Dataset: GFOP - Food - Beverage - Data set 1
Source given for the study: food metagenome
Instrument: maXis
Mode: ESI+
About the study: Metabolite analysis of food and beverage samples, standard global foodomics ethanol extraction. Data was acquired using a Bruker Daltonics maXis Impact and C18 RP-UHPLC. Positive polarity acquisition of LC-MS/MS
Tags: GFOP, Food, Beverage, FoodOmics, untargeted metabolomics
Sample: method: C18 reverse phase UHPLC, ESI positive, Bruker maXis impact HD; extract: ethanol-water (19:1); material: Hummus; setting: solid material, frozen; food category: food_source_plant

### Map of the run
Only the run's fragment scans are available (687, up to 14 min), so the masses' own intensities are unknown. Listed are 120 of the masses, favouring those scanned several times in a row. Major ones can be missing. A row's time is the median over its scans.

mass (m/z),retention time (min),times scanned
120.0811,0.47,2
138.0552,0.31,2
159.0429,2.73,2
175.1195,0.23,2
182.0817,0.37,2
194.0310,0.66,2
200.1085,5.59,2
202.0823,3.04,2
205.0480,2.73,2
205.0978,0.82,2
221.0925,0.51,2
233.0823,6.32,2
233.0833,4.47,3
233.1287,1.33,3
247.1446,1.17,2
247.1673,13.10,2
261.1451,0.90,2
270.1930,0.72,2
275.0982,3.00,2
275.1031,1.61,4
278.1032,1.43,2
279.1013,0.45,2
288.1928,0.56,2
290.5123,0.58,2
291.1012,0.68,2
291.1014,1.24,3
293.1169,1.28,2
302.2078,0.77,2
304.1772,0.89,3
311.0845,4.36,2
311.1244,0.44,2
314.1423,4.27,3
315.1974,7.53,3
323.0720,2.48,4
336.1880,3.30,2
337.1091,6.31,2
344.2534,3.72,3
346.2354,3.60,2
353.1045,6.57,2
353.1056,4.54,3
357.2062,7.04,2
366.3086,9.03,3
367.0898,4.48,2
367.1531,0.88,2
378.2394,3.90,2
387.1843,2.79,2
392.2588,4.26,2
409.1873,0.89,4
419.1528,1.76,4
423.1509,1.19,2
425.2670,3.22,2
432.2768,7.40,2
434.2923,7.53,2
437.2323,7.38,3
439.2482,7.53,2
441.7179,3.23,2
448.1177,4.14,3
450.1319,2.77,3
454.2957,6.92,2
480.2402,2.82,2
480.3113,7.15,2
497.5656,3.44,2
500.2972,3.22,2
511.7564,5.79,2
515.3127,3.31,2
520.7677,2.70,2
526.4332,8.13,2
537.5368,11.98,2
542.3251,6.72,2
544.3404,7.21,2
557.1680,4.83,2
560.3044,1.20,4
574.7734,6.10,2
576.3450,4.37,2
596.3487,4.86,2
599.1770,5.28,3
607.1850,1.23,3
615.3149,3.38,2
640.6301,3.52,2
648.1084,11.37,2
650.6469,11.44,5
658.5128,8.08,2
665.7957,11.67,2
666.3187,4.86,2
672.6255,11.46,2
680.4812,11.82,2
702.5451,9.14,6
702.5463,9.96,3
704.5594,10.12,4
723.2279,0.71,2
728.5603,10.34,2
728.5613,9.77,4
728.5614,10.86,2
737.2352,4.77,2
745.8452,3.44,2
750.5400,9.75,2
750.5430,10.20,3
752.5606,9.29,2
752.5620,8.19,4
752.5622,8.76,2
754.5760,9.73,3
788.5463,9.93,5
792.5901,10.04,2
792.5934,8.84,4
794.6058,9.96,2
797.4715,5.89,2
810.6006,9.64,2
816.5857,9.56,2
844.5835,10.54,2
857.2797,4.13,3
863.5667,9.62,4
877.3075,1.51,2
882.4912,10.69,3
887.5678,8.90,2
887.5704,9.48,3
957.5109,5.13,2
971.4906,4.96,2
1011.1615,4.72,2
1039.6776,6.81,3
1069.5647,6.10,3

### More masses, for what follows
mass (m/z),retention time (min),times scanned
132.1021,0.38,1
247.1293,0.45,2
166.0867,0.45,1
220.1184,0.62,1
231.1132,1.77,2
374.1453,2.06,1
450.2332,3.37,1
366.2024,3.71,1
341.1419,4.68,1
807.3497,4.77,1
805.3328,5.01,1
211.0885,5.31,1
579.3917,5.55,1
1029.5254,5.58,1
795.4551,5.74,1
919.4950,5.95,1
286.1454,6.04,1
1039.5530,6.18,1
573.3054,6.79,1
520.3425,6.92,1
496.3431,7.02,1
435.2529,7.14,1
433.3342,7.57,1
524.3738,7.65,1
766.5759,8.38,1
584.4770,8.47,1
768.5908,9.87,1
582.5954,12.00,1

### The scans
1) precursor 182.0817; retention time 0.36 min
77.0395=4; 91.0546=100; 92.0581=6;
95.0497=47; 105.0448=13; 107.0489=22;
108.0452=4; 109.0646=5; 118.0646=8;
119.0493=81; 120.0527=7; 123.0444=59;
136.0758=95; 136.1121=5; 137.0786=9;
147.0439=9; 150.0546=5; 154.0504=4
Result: Neutral formula C9H11NO3 ([M+H]+); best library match Tyrosine, SMILES NC(Cc1ccc(O)cc1)C(=O)O. Belongs to Carboxylic acids and derivatives.
Peak assignments:
m/z 147.0439 C9H7O2+ (loss of H2O + NH3)
m/z 136.0758 C8H10NO+ tyrosine immonium
m/z 123.0444 C7H7O2+ (loss of C2H5NO)
m/z 119.0493 C8H7O+ (loss of CH5NO2)
m/z 118.0646 C8H8N+ (loss of CH2O2 + H2O)
m/z 109.0646 C7H9O+ (*Cc1ccc(O)cc1)
m/z 107.0489 C7H7O+ hydroxybenzyl
m/z 95.0497 C6H7O+ (*c1ccc(O)cc1)
m/z 91.0546 C7H7+ benzyl/tropylium
m/z 77.0395 C6H5+ phenyl

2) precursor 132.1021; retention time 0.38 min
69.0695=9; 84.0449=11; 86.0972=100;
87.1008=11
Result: Tentatively Leucine, CC(C)CC(N)C(=O)O or a related isomer (C6H13NO2, [M+H]+). Likely class: Carboxylic acids and derivatives.
Peak assignments:
m/z 86.0972 C5H12N+ (loss of CH2O2)
m/z 84.0449 C4H6NO+
m/z 69.0695 C5H9+ (loss of CH5NO2)

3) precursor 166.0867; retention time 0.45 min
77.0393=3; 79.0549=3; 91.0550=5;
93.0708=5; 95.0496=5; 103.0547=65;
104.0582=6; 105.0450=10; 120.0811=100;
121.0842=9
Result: [M+H]+, C9H11NO2, O=C(O)C(N)Cc1ccccc1, Phenylalanine [level 2]. Compound class: Organic acids and derivatives / Carboxylic acids and derivatives.
Peak assignments:
m/z 120.0811 C8H10N+ phenylalanine immonium
m/z 103.0547 C8H7+ (loss of CH5NO2)
m/z 95.0496 C6H7O+ (loss of C3H5NO)
m/z 93.0708 C7H9+ (*Cc1ccccc1)
m/z 91.0550 C7H7+ benzyl/tropylium
m/z 79.0549 C6H7+ (*c1ccccc1)

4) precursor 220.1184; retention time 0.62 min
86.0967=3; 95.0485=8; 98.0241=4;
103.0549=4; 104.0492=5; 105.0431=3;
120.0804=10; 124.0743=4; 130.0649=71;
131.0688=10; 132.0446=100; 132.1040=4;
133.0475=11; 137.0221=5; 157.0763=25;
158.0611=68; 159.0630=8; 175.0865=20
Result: [M+H]+ of C9H17NO5, probably pantothenic acid, CC(C)(CO)C(O)C(=O)NCCC(=O)O.
Candidates for C9H17NO5 [M+H]+, with the chance of each:
pantothenic acid, CC(C)(CO)C(O)C(=O)NCCC(=O)O: 0.80
3-[(2,4-dihydroxy-4-methylpentanoyl)amino]propanoic acid, CC(C)(O)CC(O)C(=O)NCCC(=O)O: 0.03
other: 0.17
Peak assignments:
m/z 132.0446 C8H6NO+
m/z 130.0649 C9H8N+
m/z 120.0804 C8H10N+
m/z 104.0492 C7H6N+
m/z 103.0549 C8H7+
m/z 98.0241 C4H4NO2+
m/z 95.0485 C6H7O+

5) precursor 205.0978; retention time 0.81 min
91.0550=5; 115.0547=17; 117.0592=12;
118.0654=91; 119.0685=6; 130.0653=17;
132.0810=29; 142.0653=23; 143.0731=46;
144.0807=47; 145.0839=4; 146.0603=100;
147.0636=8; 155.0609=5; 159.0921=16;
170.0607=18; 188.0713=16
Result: Putatively Tryptophan (C11H12N2O2, [M+H]+): NC(Cc1c[nH]c2ccccc12)C(=O)O. (Organoheterocyclic compounds / Indoles and derivatives).
Peak assignments:
m/z 188.0713 C11H10NO2+ (loss of NH3)
m/z 170.0607 C11H8NO+ (loss of H2O + NH3)
m/z 159.0921 C10H11N2+ tryptophan immonium
m/z 146.0603 C9H8NO+ (loss of C2H5NO)
m/z 144.0807 C10H10N+ (loss of CH3NO2)
m/z 142.0653 C10H8N+ (loss of CH5NO2)
m/z 132.0810 C9H10N+ (*Cc1c[nH]c2ccccc12)
m/z 130.0653 C9H8N+ indolylmethyl (quinolinium)
m/z 118.0654 C8H8N+ (*c1c[nH]c2ccccc12)
m/z 115.0547 C9H7+ (loss of C2H6N2O2)
m/z 91.0550 C7H7+

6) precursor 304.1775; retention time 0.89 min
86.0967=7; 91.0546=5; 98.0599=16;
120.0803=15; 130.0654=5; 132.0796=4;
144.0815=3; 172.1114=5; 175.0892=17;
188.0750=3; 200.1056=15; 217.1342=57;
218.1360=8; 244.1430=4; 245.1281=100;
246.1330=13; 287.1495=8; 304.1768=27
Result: [M+H]+ of C15H21N5O2; probably N=C(N)NCCCC1NC(=O)C(Cc2ccccc2)NC1=O or a near isomer. Likely class: Carboxylic acids and derivatives.
Peak assignments:
m/z 304.1768 C15H22N5O2+ (precursor)
m/z 287.1495 C15H19N4O2+ (loss of NH3)
m/z 245.1281 C14H17N2O2+ (loss of CH5N3)
m/z 217.1342 C13H17N2O+ (loss of C2H5N3O)
m/z 172.1114 C12H14N+
m/z 130.0654 C9H8N+
m/z 120.0803 C8H10N+
m/z 98.0599 C5H8NO+
m/z 91.0546 C7H7+
m/z 86.0967 C5H12N+

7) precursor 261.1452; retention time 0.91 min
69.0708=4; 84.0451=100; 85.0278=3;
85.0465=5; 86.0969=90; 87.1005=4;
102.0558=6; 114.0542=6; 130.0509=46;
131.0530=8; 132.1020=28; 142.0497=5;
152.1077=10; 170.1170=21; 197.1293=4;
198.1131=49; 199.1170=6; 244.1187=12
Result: [M+H]+ of gamma-Glutamylleucine (C11H20N2O5); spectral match. CC(C)CC(NC(=O)CCC(N)C(=O)O)C(=O)O A positional isomer or stereoisomer could give the same spectrum. Compound class: Organic acids and derivatives > Carboxylic acids and derivatives.
Peak assignments:
m/z 198.1131 C10H16NO3+ (loss of CH5NO2)
m/z 197.1293 C10H17N2O2+ (loss of CH2O2 + H2O)
m/z 170.1170 C9H16NO2+ (loss of C2H5NO3)
m/z 152.1077 C9H14NO+
m/z 142.0497 C6H8NO3+
m/z 132.1020 C6H14NO2+
m/z 130.0509 C5H8NO3+
m/z 114.0542 C5H8NO2+
m/z 86.0969 C5H12N+
m/z 84.0451 C4H6NO+

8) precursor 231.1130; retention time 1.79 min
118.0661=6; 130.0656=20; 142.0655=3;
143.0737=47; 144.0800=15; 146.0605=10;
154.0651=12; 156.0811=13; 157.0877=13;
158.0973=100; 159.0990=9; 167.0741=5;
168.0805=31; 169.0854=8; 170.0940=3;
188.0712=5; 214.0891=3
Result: Level 2: Tetrahydroharman-3-carboxylic acid | C13H14N2O2 | [M+H]+ | CC1NC(C(=O)O)Cc2c1[nH]c1ccccc21. Compound class: Alkaloids and derivatives / Harmala alkaloids.
Peak assignments:
m/z 188.0712 C11H10NO2+ (loss of C2H5N)
m/z 168.0805 C12H10N+ (loss of CH5NO2)
m/z 158.0973 C11H12N+ (loss of C2H3NO2)
m/z 156.0811 C11H10N+ (loss of C2H5NO2)
m/z 154.0651 C11H8N+ (loss of C2H7NO2)
m/z 146.0605 C9H8NO+ (loss of C4H7NO)
m/z 142.0655 C10H8N+ (loss of C3H7NO2)
m/z 130.0656 C9H8N+ indolylmethyl (quinolinium)
m/z 118.0661 C8H8N+

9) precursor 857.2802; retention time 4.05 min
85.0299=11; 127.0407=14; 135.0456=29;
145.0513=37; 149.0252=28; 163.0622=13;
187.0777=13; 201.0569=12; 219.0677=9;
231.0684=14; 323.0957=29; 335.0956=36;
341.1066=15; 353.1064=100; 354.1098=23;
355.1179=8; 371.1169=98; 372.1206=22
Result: Tentatively O=C(c1ccc2c(c1)OCO2)C1COC(c2ccc3c(c2)OCO3)C1COC1OC(CO)C(OC2OC(CO)C(OC3OC(CO)C(O)C(O)C3O)C(O)C2O)C(O)C1O or a related isomer (C38H48O22, [M+H]+).
Peak assignments:
m/z 355.1179 C20H19O6+
m/z 353.1064 C13H21O11+
m/z 341.1066 C12H21O11+
m/z 335.0956 C13H19O10+
m/z 323.0957 C12H19O10+
m/z 219.0677 C12H11O4+
m/z 201.0569 C12H9O3+
m/z 149.0252 C8H5O3+
m/z 145.0513 C6H9O4+
m/z 135.0456 C8H7O2+
m/z 127.0407 C6H7O3+
m/z 85.0299 C4H5O2+

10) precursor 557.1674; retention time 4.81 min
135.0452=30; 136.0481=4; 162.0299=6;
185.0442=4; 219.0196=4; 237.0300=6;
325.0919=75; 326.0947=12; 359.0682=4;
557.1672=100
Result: Tentatively COc1cc(OC2OCC3C(c4ccc5c(c4)OCO5)OCC23)ccc1OC1OC(CO)C(O)C(O)C1O or a related isomer (C26H30O12, [M+Na]+).
Peak assignments:
m/z 557.1672 C26H30NaO12+ (precursor)
m/z 135.0452 C8H7O2+

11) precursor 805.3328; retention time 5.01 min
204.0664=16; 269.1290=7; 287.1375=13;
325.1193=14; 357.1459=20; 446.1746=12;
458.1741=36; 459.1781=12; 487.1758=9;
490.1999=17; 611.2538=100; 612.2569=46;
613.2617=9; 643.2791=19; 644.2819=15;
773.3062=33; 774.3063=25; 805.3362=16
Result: Formula C41H48N4O13, ion [M+H]+. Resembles Ep-PxB-5 (C(c1[nH]c2c(c1C)C(=O)C(C(=O)OC)C2c1[nH]c(C=C2NC(=O)C(C=C)=C2C)c(C)c1CCC(=O)O)c1[nH]c(C=O)c(C)c1CCOC1OC(CO)C(O)C(O)C1O) but not peak for peak; possibly an isomer.
Peak assignments:
m/z 805.3362 C41H49N4O13+ (precursor)
m/z 773.3062 C40H45N4O12+ (loss of CH4O)
m/z 643.2791 C35H39N4O8+
m/z 357.1459 C19H21N2O5+
m/z 325.1193 C18H17N2O4+
m/z 269.1290 C16H17N2O2+
m/z 204.0664 C11H10NO3+

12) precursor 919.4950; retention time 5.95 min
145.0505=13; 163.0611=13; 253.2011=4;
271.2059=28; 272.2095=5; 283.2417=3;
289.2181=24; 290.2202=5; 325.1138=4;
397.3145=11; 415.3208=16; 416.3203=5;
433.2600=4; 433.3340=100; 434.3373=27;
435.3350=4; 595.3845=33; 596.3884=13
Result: Tentatively CC1CCC2(OC1)OC1CC3C4CCC5CC(OC6OC(CO)C(OC7OC(CO)C(O)C(O)C7O)C(O)C6OC6OC(CO)C(O)C(O)C6O)C(O)CC5(C)C4CCC3(C)C1C2C or a related isomer (C45H74O19, [M+H]+). Likely class: Steroids and steroid derivatives. This scan alone may not settle the call.
Peak assignments:
m/z 595.3845 C33H55O9+
m/z 435.3350 C23H47O7+
m/z 433.3340 C27H45O4+
m/z 415.3208 C27H43O3+
m/z 397.3145 C27H41O2+
m/z 289.2181 C19H29O2+
m/z 271.2059 C19H27O+
m/z 163.0611 C6H11O5+
m/z 145.0505 C6H9O4+

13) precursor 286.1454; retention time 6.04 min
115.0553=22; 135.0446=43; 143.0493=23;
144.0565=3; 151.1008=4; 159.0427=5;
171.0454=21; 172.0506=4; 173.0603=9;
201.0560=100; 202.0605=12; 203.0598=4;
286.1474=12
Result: Putatively Piperine (C17H19NO3, [M+H]+): O=C(C=CC=Cc1ccc2c(c1)OCO2)N1CCCCC1. Class: Alkaloids and derivatives.
Peak assignments:
m/z 286.1474 C17H20NO3+ (precursor)
m/z 201.0560 C12H9O3+ (*C(=O)C=CC=Cc1ccc2c(c1)OCO2)
m/z 173.0603 C11H9O2+ (*C=CC=Cc1ccc2c(c1)OCO2)
m/z 171.0454 C11H7O2+
m/z 143.0493 C10H7O+
m/z 135.0446 C8H7O2+
m/z 115.0553 C9H7+

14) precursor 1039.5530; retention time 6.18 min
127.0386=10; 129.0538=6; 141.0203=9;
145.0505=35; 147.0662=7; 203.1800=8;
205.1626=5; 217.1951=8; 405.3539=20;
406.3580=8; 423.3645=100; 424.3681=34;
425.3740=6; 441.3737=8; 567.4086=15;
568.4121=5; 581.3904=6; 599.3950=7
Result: [M+H]+ of C53H82O20; probably 3-Rha(1-2)Ara(1-2)GluA-22-DDMP Soyasaponenol B (NMR), CC1=C(O)C(=O)CC(OC2CC(C)(C)CC3C4=CCC5C6(C)CCC(OC7OC(C(=O)O)C(O)C(O)C7OC7OCC(O)C(O)C7OC7OC(C)C(O)C(O)C7O)C(C)(CO)C6CCC5(C)C4(C)CCC23C)O1 or a near isomer. Likely class: Organooxygen compounds.
Peak assignments:
m/z 599.3950 C36H55O7+
m/z 441.3737 C30H49O2+
m/z 423.3645 C30H47O+
m/z 405.3539 C30H45+
m/z 217.1951 C16H25+
m/z 203.1800 C15H23+
m/z 147.0662 C6H11O4+
m/z 145.0505 C6H9O4+
m/z 129.0538 C6H9O3+
m/z 127.0386 C6H7O3+

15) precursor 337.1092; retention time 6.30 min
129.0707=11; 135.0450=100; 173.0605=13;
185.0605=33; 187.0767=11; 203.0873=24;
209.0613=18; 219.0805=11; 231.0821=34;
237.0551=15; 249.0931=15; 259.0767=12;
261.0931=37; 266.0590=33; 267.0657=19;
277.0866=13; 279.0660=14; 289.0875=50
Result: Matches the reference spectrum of Sesamin. Formula C20H18O6, ion [M+H-H2O]+, structure c1cc2c(cc1C1OCC3C(c4ccc5c(c4)OCO5)OCC13)OCO2. Class: Furanoid lignans.
Peak assignments:
m/z 289.0875 C19H13O3+ (loss of CH4O2)
m/z 279.0660 C17H11O4+ (loss of C3H6O)
m/z 277.0866 C18H13O3+ (loss of C2H4O2)
m/z 267.0657 C16H11O4+ (loss of C4H6O)
m/z 261.0931 C18H13O2+ (loss of C2H4O3)
m/z 259.0767 C18H11O2+ (loss of C2H6O3)
m/z 249.0931 C17H13O2+ (loss of C3H4O3)
m/z 237.0551 C15H9O3+
m/z 231.0821 C17H11O+
m/z 219.0805 C16H11O+
m/z 209.0613 C14H9O2+
m/z 203.0873 C16H11+
m/z 187.0767 C12H11O2+
m/z 185.0605 C12H9O2+
m/z 173.0605 C11H9O2+
m/z 135.0450 C8H7O2+
m/z 129.0707 C10H9+

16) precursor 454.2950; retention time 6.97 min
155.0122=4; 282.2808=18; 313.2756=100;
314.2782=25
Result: [M+H]+ of LPE 16:0, C21H44NO7P (rule-based lipid annotation). Branching and the place of the chain on the backbone are not determined.
Peak assignments:
m/z 313.2756 C19H37O3+
m/z 282.2808 C18H36NO+

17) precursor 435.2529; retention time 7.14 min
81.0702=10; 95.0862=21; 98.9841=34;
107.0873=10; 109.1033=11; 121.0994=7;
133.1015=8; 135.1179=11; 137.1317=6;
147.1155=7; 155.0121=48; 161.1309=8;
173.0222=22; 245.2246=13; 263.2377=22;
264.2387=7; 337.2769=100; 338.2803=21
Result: A weak lead: LPA 18:2, C21H39O7P, [M+H]+.
Peak assignments:
m/z 337.2769 C21H37O3+ (loss of H3PO4)
m/z 263.2377 C18H31O+
m/z 173.0222 C3H10O6P+
m/z 137.1317 C10H17+
m/z 135.1179 C10H15+
m/z 133.1015 C10H13+
m/z 107.0873 C8H11+
m/z 98.9841 H4O4P+
m/z 95.0862 C7H11+
m/z 81.0702 C6H9+

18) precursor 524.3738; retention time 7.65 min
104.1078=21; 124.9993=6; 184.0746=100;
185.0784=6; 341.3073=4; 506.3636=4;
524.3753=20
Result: Fragments are those of a lysophosphatidylcholine. Mass fits LPC 18:0, C26H54NO7P, as [M+H]+.
Peak assignments:
m/z 524.3753 C26H55NO7P+ (precursor)
m/z 506.3636 C26H53NO6P+ (loss of H2O)
m/z 124.9993 C2H6O4P+
m/z 104.1078 C5H14NO+

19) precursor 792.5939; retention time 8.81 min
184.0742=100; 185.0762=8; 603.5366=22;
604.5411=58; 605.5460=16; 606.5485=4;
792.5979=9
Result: Lipid: PC O-38:6 (C46H82NO7P, [M+H]+).
Peak assignments:
m/z 792.5979 C46H83NO7P+ (precursor)
m/z 604.5411 C35H75NO4P+
m/z 603.5366 C39H71O4+
m/z 184.0742 C5H15NO4P+

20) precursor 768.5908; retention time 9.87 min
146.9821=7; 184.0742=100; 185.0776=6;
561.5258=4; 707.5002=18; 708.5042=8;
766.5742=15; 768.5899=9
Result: Likely the lipid PC O-36:4 (C44H82NO7P, [M+H]+). This scan alone may not settle the call.
Peak assignments:
m/z 768.5899 C44H83NO7P+ (precursor)
m/z 561.5258 C37H69O3+
m/z 184.0742 C5H15NO4P+

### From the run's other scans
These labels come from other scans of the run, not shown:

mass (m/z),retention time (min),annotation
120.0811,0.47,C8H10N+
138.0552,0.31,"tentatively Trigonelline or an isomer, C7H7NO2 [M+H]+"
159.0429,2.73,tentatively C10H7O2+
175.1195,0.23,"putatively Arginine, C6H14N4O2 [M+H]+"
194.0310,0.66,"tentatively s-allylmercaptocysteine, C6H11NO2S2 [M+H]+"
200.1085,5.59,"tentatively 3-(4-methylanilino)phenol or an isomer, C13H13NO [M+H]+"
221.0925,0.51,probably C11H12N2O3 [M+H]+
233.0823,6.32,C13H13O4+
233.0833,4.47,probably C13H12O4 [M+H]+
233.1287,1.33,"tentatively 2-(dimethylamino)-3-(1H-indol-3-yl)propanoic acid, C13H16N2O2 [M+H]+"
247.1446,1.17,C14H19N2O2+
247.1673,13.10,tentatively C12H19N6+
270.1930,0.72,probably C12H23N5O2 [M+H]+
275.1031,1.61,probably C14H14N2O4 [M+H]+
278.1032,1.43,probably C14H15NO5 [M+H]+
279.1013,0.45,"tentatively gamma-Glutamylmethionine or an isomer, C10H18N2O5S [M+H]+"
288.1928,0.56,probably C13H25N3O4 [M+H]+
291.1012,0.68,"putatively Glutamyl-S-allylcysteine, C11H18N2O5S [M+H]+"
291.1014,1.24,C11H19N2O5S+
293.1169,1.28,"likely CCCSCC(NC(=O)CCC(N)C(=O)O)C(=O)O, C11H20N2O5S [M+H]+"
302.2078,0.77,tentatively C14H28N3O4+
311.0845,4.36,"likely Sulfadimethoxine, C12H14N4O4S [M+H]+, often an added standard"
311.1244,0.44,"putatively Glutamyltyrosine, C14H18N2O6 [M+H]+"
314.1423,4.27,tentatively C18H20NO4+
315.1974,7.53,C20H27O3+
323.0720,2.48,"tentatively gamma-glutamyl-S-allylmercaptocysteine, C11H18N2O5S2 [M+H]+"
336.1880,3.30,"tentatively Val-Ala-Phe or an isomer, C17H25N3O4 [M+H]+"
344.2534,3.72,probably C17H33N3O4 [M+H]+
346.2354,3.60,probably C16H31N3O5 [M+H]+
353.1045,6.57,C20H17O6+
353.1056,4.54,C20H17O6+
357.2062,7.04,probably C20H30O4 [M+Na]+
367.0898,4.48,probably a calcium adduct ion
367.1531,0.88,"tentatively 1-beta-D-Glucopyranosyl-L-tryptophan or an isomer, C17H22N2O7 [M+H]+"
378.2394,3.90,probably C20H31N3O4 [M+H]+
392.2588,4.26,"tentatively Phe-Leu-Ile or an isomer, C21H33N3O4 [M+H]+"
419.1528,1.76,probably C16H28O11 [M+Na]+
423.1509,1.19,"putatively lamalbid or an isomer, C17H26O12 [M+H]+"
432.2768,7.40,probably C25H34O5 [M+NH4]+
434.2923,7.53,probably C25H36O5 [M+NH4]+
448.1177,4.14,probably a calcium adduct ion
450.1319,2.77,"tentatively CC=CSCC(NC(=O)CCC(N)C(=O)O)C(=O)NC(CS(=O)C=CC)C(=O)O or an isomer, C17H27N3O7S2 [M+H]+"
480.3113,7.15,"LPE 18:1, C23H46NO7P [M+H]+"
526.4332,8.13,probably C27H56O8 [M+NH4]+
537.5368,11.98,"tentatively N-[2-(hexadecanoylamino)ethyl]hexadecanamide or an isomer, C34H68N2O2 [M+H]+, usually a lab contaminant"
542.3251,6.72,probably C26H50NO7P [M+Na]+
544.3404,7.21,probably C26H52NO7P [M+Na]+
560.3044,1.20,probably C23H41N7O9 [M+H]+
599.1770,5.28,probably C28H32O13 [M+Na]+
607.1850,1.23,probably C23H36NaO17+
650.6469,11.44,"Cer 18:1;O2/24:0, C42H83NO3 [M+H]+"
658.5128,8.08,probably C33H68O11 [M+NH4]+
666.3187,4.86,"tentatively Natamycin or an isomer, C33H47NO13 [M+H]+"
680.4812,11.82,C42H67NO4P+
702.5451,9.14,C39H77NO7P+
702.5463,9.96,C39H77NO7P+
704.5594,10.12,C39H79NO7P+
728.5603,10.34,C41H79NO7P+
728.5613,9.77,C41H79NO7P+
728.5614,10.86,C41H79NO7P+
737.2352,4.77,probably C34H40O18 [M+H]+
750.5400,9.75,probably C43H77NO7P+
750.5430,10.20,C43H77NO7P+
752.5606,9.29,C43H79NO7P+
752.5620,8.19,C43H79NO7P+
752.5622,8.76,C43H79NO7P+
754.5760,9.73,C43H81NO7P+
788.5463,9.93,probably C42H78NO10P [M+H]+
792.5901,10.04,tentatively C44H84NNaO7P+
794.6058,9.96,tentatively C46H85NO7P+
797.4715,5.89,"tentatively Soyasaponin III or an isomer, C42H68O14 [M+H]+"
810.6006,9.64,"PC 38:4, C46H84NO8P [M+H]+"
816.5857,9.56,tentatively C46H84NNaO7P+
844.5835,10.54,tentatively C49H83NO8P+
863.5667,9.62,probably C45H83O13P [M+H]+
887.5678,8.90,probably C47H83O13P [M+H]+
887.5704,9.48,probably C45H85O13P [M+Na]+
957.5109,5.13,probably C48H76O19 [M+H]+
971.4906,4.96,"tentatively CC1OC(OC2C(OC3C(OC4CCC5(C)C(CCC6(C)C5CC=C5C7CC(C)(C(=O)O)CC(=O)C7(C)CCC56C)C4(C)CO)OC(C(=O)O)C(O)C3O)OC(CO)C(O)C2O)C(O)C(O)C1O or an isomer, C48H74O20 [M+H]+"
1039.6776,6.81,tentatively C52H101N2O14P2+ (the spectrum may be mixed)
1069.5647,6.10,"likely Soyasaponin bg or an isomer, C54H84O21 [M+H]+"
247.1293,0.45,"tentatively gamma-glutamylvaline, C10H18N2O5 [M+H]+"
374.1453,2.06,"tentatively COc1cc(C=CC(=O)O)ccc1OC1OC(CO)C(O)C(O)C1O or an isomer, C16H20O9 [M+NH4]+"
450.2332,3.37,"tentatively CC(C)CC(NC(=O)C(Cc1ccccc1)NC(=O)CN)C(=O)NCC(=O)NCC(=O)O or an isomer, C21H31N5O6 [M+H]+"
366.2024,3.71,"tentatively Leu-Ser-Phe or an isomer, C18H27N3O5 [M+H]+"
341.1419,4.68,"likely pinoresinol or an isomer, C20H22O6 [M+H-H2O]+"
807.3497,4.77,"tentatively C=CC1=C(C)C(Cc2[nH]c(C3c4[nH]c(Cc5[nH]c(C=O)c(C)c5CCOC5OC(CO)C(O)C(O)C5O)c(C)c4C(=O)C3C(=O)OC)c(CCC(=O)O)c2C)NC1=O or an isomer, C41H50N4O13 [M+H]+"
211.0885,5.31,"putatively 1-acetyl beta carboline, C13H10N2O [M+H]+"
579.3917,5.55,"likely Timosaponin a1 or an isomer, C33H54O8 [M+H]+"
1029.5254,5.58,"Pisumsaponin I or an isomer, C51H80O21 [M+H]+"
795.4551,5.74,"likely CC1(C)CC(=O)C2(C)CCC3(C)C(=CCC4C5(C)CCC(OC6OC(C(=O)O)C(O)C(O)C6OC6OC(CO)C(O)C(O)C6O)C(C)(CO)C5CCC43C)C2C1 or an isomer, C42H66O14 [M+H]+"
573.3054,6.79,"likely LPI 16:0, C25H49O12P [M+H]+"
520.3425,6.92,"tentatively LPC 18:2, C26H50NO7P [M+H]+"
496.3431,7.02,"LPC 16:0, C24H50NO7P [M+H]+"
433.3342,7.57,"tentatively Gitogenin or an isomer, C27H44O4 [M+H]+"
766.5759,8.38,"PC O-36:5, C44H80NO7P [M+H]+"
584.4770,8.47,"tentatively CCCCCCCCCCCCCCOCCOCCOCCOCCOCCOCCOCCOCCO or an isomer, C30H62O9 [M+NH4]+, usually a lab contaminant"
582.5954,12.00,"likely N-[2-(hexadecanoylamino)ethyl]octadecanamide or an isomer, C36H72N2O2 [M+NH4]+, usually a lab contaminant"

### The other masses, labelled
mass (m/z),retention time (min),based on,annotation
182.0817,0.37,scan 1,"putatively Tyrosine, C9H11NO3 [M+H]+"
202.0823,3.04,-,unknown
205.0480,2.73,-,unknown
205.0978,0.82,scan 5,"putatively Tryptophan, C11H12N2O2 [M+H]+"
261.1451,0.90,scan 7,"putatively gamma-Glutamylleucine or an isomer, C11H20N2O5 [M+H]+"
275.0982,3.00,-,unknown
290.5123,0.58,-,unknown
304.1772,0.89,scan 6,"likely N=C(N)NCCCC1NC(=O)C(Cc2ccccc2)NC1=O or an isomer, C15H21N5O2 [M+H]+"
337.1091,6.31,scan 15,"putatively Sesamin, C20H18O6 [M+H-H2O]+"
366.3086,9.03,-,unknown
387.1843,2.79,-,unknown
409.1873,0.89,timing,probably [2M+H]+ of the molecule that gives 205.0978 (putatively Tryptophan)
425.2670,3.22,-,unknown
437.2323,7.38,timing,probably [M+Na]+ of the molecule that gives 432.2768 (C25H34O5)
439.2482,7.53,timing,probably [M+Na]+ of the molecule that gives 434.2923 (C25H36O5)
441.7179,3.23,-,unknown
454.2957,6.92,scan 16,"LPE 16:0, C21H44NO7P [M+H]+"
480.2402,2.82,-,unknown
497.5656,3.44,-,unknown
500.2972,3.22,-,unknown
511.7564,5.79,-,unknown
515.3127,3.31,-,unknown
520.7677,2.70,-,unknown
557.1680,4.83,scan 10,"tentatively COc1cc(OC2OCC3C(c4ccc5c(c4)OCO5)OCC23)ccc1OC1OC(CO)C(O)C(O)C1O or an isomer, C26H30O12 [M+Na]+"
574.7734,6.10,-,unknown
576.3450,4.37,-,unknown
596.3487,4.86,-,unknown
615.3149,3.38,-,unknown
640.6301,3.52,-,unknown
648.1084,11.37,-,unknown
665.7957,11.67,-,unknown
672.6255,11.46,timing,probably [M+Na]+ of the molecule that gives 650.6469 (Cer 18:1;O2/24:0)
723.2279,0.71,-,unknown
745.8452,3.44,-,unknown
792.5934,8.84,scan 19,"PC O-38:6, C46H82NO7P [M+H]+"
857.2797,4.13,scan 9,"tentatively O=C(c1ccc2c(c1)OCO2)C1COC(c2ccc3c(c2)OCO3)C1COC1OC(CO)C(OC2OC(CO)C(OC3OC(CO)C(O)C(O)C3O)C(O)C2O)C(O)C1O or an isomer, C38H48O22 [M+H]+"
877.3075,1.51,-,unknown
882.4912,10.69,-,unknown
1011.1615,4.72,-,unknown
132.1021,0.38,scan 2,"tentatively Leucine or an isomer, C6H13NO2 [M+H]+"
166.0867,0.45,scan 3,"putatively Phenylalanine, C9H11NO2 [M+H]+"
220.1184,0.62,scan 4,"likely pantothenic acid, C9H17NO5 [M+H]+"
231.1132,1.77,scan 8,"putatively Tetrahydroharman-3-carboxylic acid, C13H14N2O2 [M+H]+"
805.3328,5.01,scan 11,"tentatively Ep-PxB-5 or an isomer, C41H48N4O13 [M+H]+"
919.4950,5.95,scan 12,"tentatively CC1CCC2(OC1)OC1CC3C4CCC5CC(OC6OC(CO)C(OC7OC(CO)C(O)C(O)C7O)C(O)C6OC6OC(CO)C(O)C(O)C6O)C(O)CC5(C)C4CCC3(C)C1C2C or an isomer, C45H74O19 [M+H]+"
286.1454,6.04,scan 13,"putatively Piperine, C17H19NO3 [M+H]+"
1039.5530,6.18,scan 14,"likely 3-Rha(1-2)Ara(1-2)GluA-22-DDMP Soyasaponenol B (NMR) or an isomer, C53H82O20 [M+H]+"
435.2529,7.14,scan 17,"tentatively LPA 18:2, C21H39O7P [M+H]+"
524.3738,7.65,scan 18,"LPC 18:0, C26H54NO7P [M+H]+"
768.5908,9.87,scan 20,"likely PC O-36:4, C44H82NO7P [M+H]+"

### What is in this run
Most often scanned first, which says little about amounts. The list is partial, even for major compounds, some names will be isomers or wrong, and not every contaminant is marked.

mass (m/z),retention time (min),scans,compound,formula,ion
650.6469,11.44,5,Cer 18:1;O2/24:0,C42H83NO3,[M+H]+
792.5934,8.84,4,PC O-38:6,C46H82NO7P,[M+H]+
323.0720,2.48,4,tentatively gamma-glutamyl-S-allylmercaptocysteine,C11H18N2O5S2,[M+H]+
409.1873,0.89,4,putatively Tryptophan,C11H12N2O2,probably [2M+H]+
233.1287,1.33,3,tentatively 2-(dimethylamino)-3-(1H-indol-3-yl)propanoic acid,C13H16N2O2,[M+H]+
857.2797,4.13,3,tentatively O=C(c1ccc2c(c1)OCO2)C1COC(c2ccc3c(c2)OCO3)C1COC1OC(CO)C(OC2OC(CO)C(OC3OC(CO)C(O)C(O)C3O)C(O)C2O)C(O)C1O or an isomer,C38H48O22,[M+H]+
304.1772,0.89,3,likely N=C(N)NCCCC1NC(=O)C(Cc2ccccc2)NC1=O or an isomer,C15H21N5O2,[M+H]+
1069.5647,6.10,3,likely Soyasaponin bg or an isomer,C54H84O21,[M+H]+
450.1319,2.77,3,tentatively CC=CSCC(NC(=O)CCC(N)C(=O)O)C(=O)NC(CS(=O)C=CC)C(=O)O or an isomer,C17H27N3O7S2,[M+H]+
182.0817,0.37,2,putatively Tyrosine,C9H11NO3,[M+H]+
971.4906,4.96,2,tentatively CC1OC(OC2C(OC3C(OC4CCC5(C)C(CCC6(C)C5CC=C5C7CC(C)(C(=O)O)CC(=O)C7(C)CCC56C)C4(C)CO)OC(C(=O)O)C(O)C3O)OC(CO)C(O)C2O)C(O)C(O)C1O or an isomer,C48H74O20,[M+H]+
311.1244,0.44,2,putatively Glutamyltyrosine,C14H18N2O6,[M+H]+
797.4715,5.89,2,tentatively Soyasaponin III or an isomer,C42H68O14,[M+H]+
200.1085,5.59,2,tentatively 3-(4-methylanilino)phenol or an isomer,C13H13NO,[M+H]+
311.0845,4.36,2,"likely Sulfadimethoxine, often an added standard",C12H14N4O4S,[M+H]+
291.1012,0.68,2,putatively Glutamyl-S-allylcysteine,C11H18N2O5S,[M+H]+
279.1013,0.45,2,tentatively gamma-Glutamylmethionine or an isomer,C10H18N2O5S,[M+H]+
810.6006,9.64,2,PC 38:4,C46H84NO8P,[M+H]+
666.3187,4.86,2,tentatively Natamycin or an isomer,C33H47NO13,[M+H]+
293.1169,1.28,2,likely CCCSCC(NC(=O)CCC(N)C(=O)O)C(=O)O,C11H20N2O5S,[M+H]+
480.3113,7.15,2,LPE 18:1,C23H46NO7P,[M+H]+
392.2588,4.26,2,tentatively Phe-Leu-Ile or an isomer,C21H33N3O4,[M+H]+
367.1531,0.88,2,tentatively 1-beta-D-Glucopyranosyl-L-tryptophan or an isomer,C17H22N2O7,[M+H]+
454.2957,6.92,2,LPE 16:0,C21H44NO7P,[M+H]+
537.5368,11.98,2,"tentatively N-[2-(hexadecanoylamino)ethyl]hexadecanamide or an isomer, usually a lab contaminant",C34H68N2O2,[M+H]+
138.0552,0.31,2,tentatively Trigonelline or an isomer,C7H7NO2,[M+H]+
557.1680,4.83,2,tentatively COc1cc(OC2OCC3C(c4ccc5c(c4)OCO5)OCC23)ccc1OC1OC(CO)C(O)C(O)C1O or an isomer,C26H30O12,[M+Na]+
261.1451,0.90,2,putatively gamma-Glutamylleucine or an isomer,C11H20N2O5,[M+H]+
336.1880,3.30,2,tentatively Val-Ala-Phe or an isomer,C17H25N3O4,[M+H]+
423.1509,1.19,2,putatively lamalbid or an isomer,C17H26O12,[M+H]+
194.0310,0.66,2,tentatively s-allylmercaptocysteine,C6H11NO2S2,[M+H]+
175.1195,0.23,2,putatively Arginine,C6H14N4O2,[M+H]+
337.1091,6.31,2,putatively Sesamin,C20H18O6,[M+H-H2O]+
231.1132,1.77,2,putatively Tetrahydroharman-3-carboxylic acid,C13H14N2O2,[M+H]+
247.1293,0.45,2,tentatively gamma-glutamylvaline,C10H18N2O5,[M+H]+
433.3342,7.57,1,tentatively Gitogenin or an isomer,C27H44O4,[M+H]+
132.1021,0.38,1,tentatively Leucine or an isomer,C6H13NO2,[M+H]+
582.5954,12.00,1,"likely N-[2-(hexadecanoylamino)ethyl]octadecanamide or an isomer, usually a lab contaminant",C36H72N2O2,[M+NH4]+
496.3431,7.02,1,LPC 16:0,C24H50NO7P,[M+H]+
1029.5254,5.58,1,Pisumsaponin I or an isomer,C51H80O21,[M+H]+
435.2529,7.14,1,tentatively LPA 18:2,C21H39O7P,[M+H]+
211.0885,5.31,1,putatively 1-acetyl beta carboline,C13H10N2O,[M+H]+
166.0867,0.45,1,putatively Phenylalanine,C9H11NO2,[M+H]+
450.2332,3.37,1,tentatively CC(C)CC(NC(=O)C(Cc1ccccc1)NC(=O)CN)C(=O)NCC(=O)NCC(=O)O or an isomer,C21H31N5O6,[M+H]+
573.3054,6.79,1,likely LPI 16:0,C25H49O12P,[M+H]+
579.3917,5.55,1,likely Timosaponin a1 or an isomer,C33H54O8,[M+H]+
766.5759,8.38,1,PC O-36:5,C44H80NO7P,[M+H]+
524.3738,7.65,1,LPC 18:0,C26H54NO7P,[M+H]+
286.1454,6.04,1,putatively Piperine,C17H19NO3,[M+H]+
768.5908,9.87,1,likely PC O-36:4,C44H82NO7P,[M+H]+
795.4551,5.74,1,likely CC1(C)CC(=O)C2(C)CCC3(C)C(=CCC4C5(C)CCC(OC6OC(C(=O)O)C(O)C(O)C6OC6OC(CO)C(O)C(O)C6O)C(C)(CO)C5CCC43C)C2C1 or an isomer,C42H66O14,[M+H]+
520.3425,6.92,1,tentatively LPC 18:2,C26H50NO7P,[M+H]+
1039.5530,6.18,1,likely 3-Rha(1-2)Ara(1-2)GluA-22-DDMP Soyasaponenol B (NMR) or an isomer,C53H82O20,[M+H]+
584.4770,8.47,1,"tentatively CCCCCCCCCCCCCCOCCOCCOCCOCCOCCOCCOCCOCCO or an isomer, usually a lab contaminant",C30H62O9,[M+NH4]+
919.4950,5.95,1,tentatively CC1CCC2(OC1)OC1CC3C4CCC5CC(OC6OC(CO)C(OC7OC(CO)C(O)C(O)C7O)C(O)C6OC6OC(CO)C(O)C(O)C6O)C(O)CC5(C)C4CCC3(C)C1C2C or an isomer,C45H74O19,[M+H]+
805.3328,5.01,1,tentatively Ep-PxB-5 or an isomer,C41H48N4O13,[M+H]+
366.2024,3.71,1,tentatively Leu-Ser-Phe or an isomer,C18H27N3O5,[M+H]+
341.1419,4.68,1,likely pinoresinol or an isomer,C20H22O6,[M+H-H2O]+
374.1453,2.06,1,tentatively COc1cc(C=CC(=O)O)ccc1OC1OC(CO)C(O)C(O)C1O or an isomer,C16H20O9,[M+NH4]+
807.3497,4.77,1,tentatively C=CC1=C(C)C(Cc2[nH]c(C3c4[nH]c(Cc5[nH]c(C=O)c(C)c5CCOC5OC(CO)C(O)C(O)C5O)c(C)c4C(=O)C3C(=O)OC)c(CCC(=O)O)c2C)NC1=O or an isomer,C41H50N4O13,[M+H]+
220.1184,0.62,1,likely pantothenic acid,C9H17NO5,[M+H]+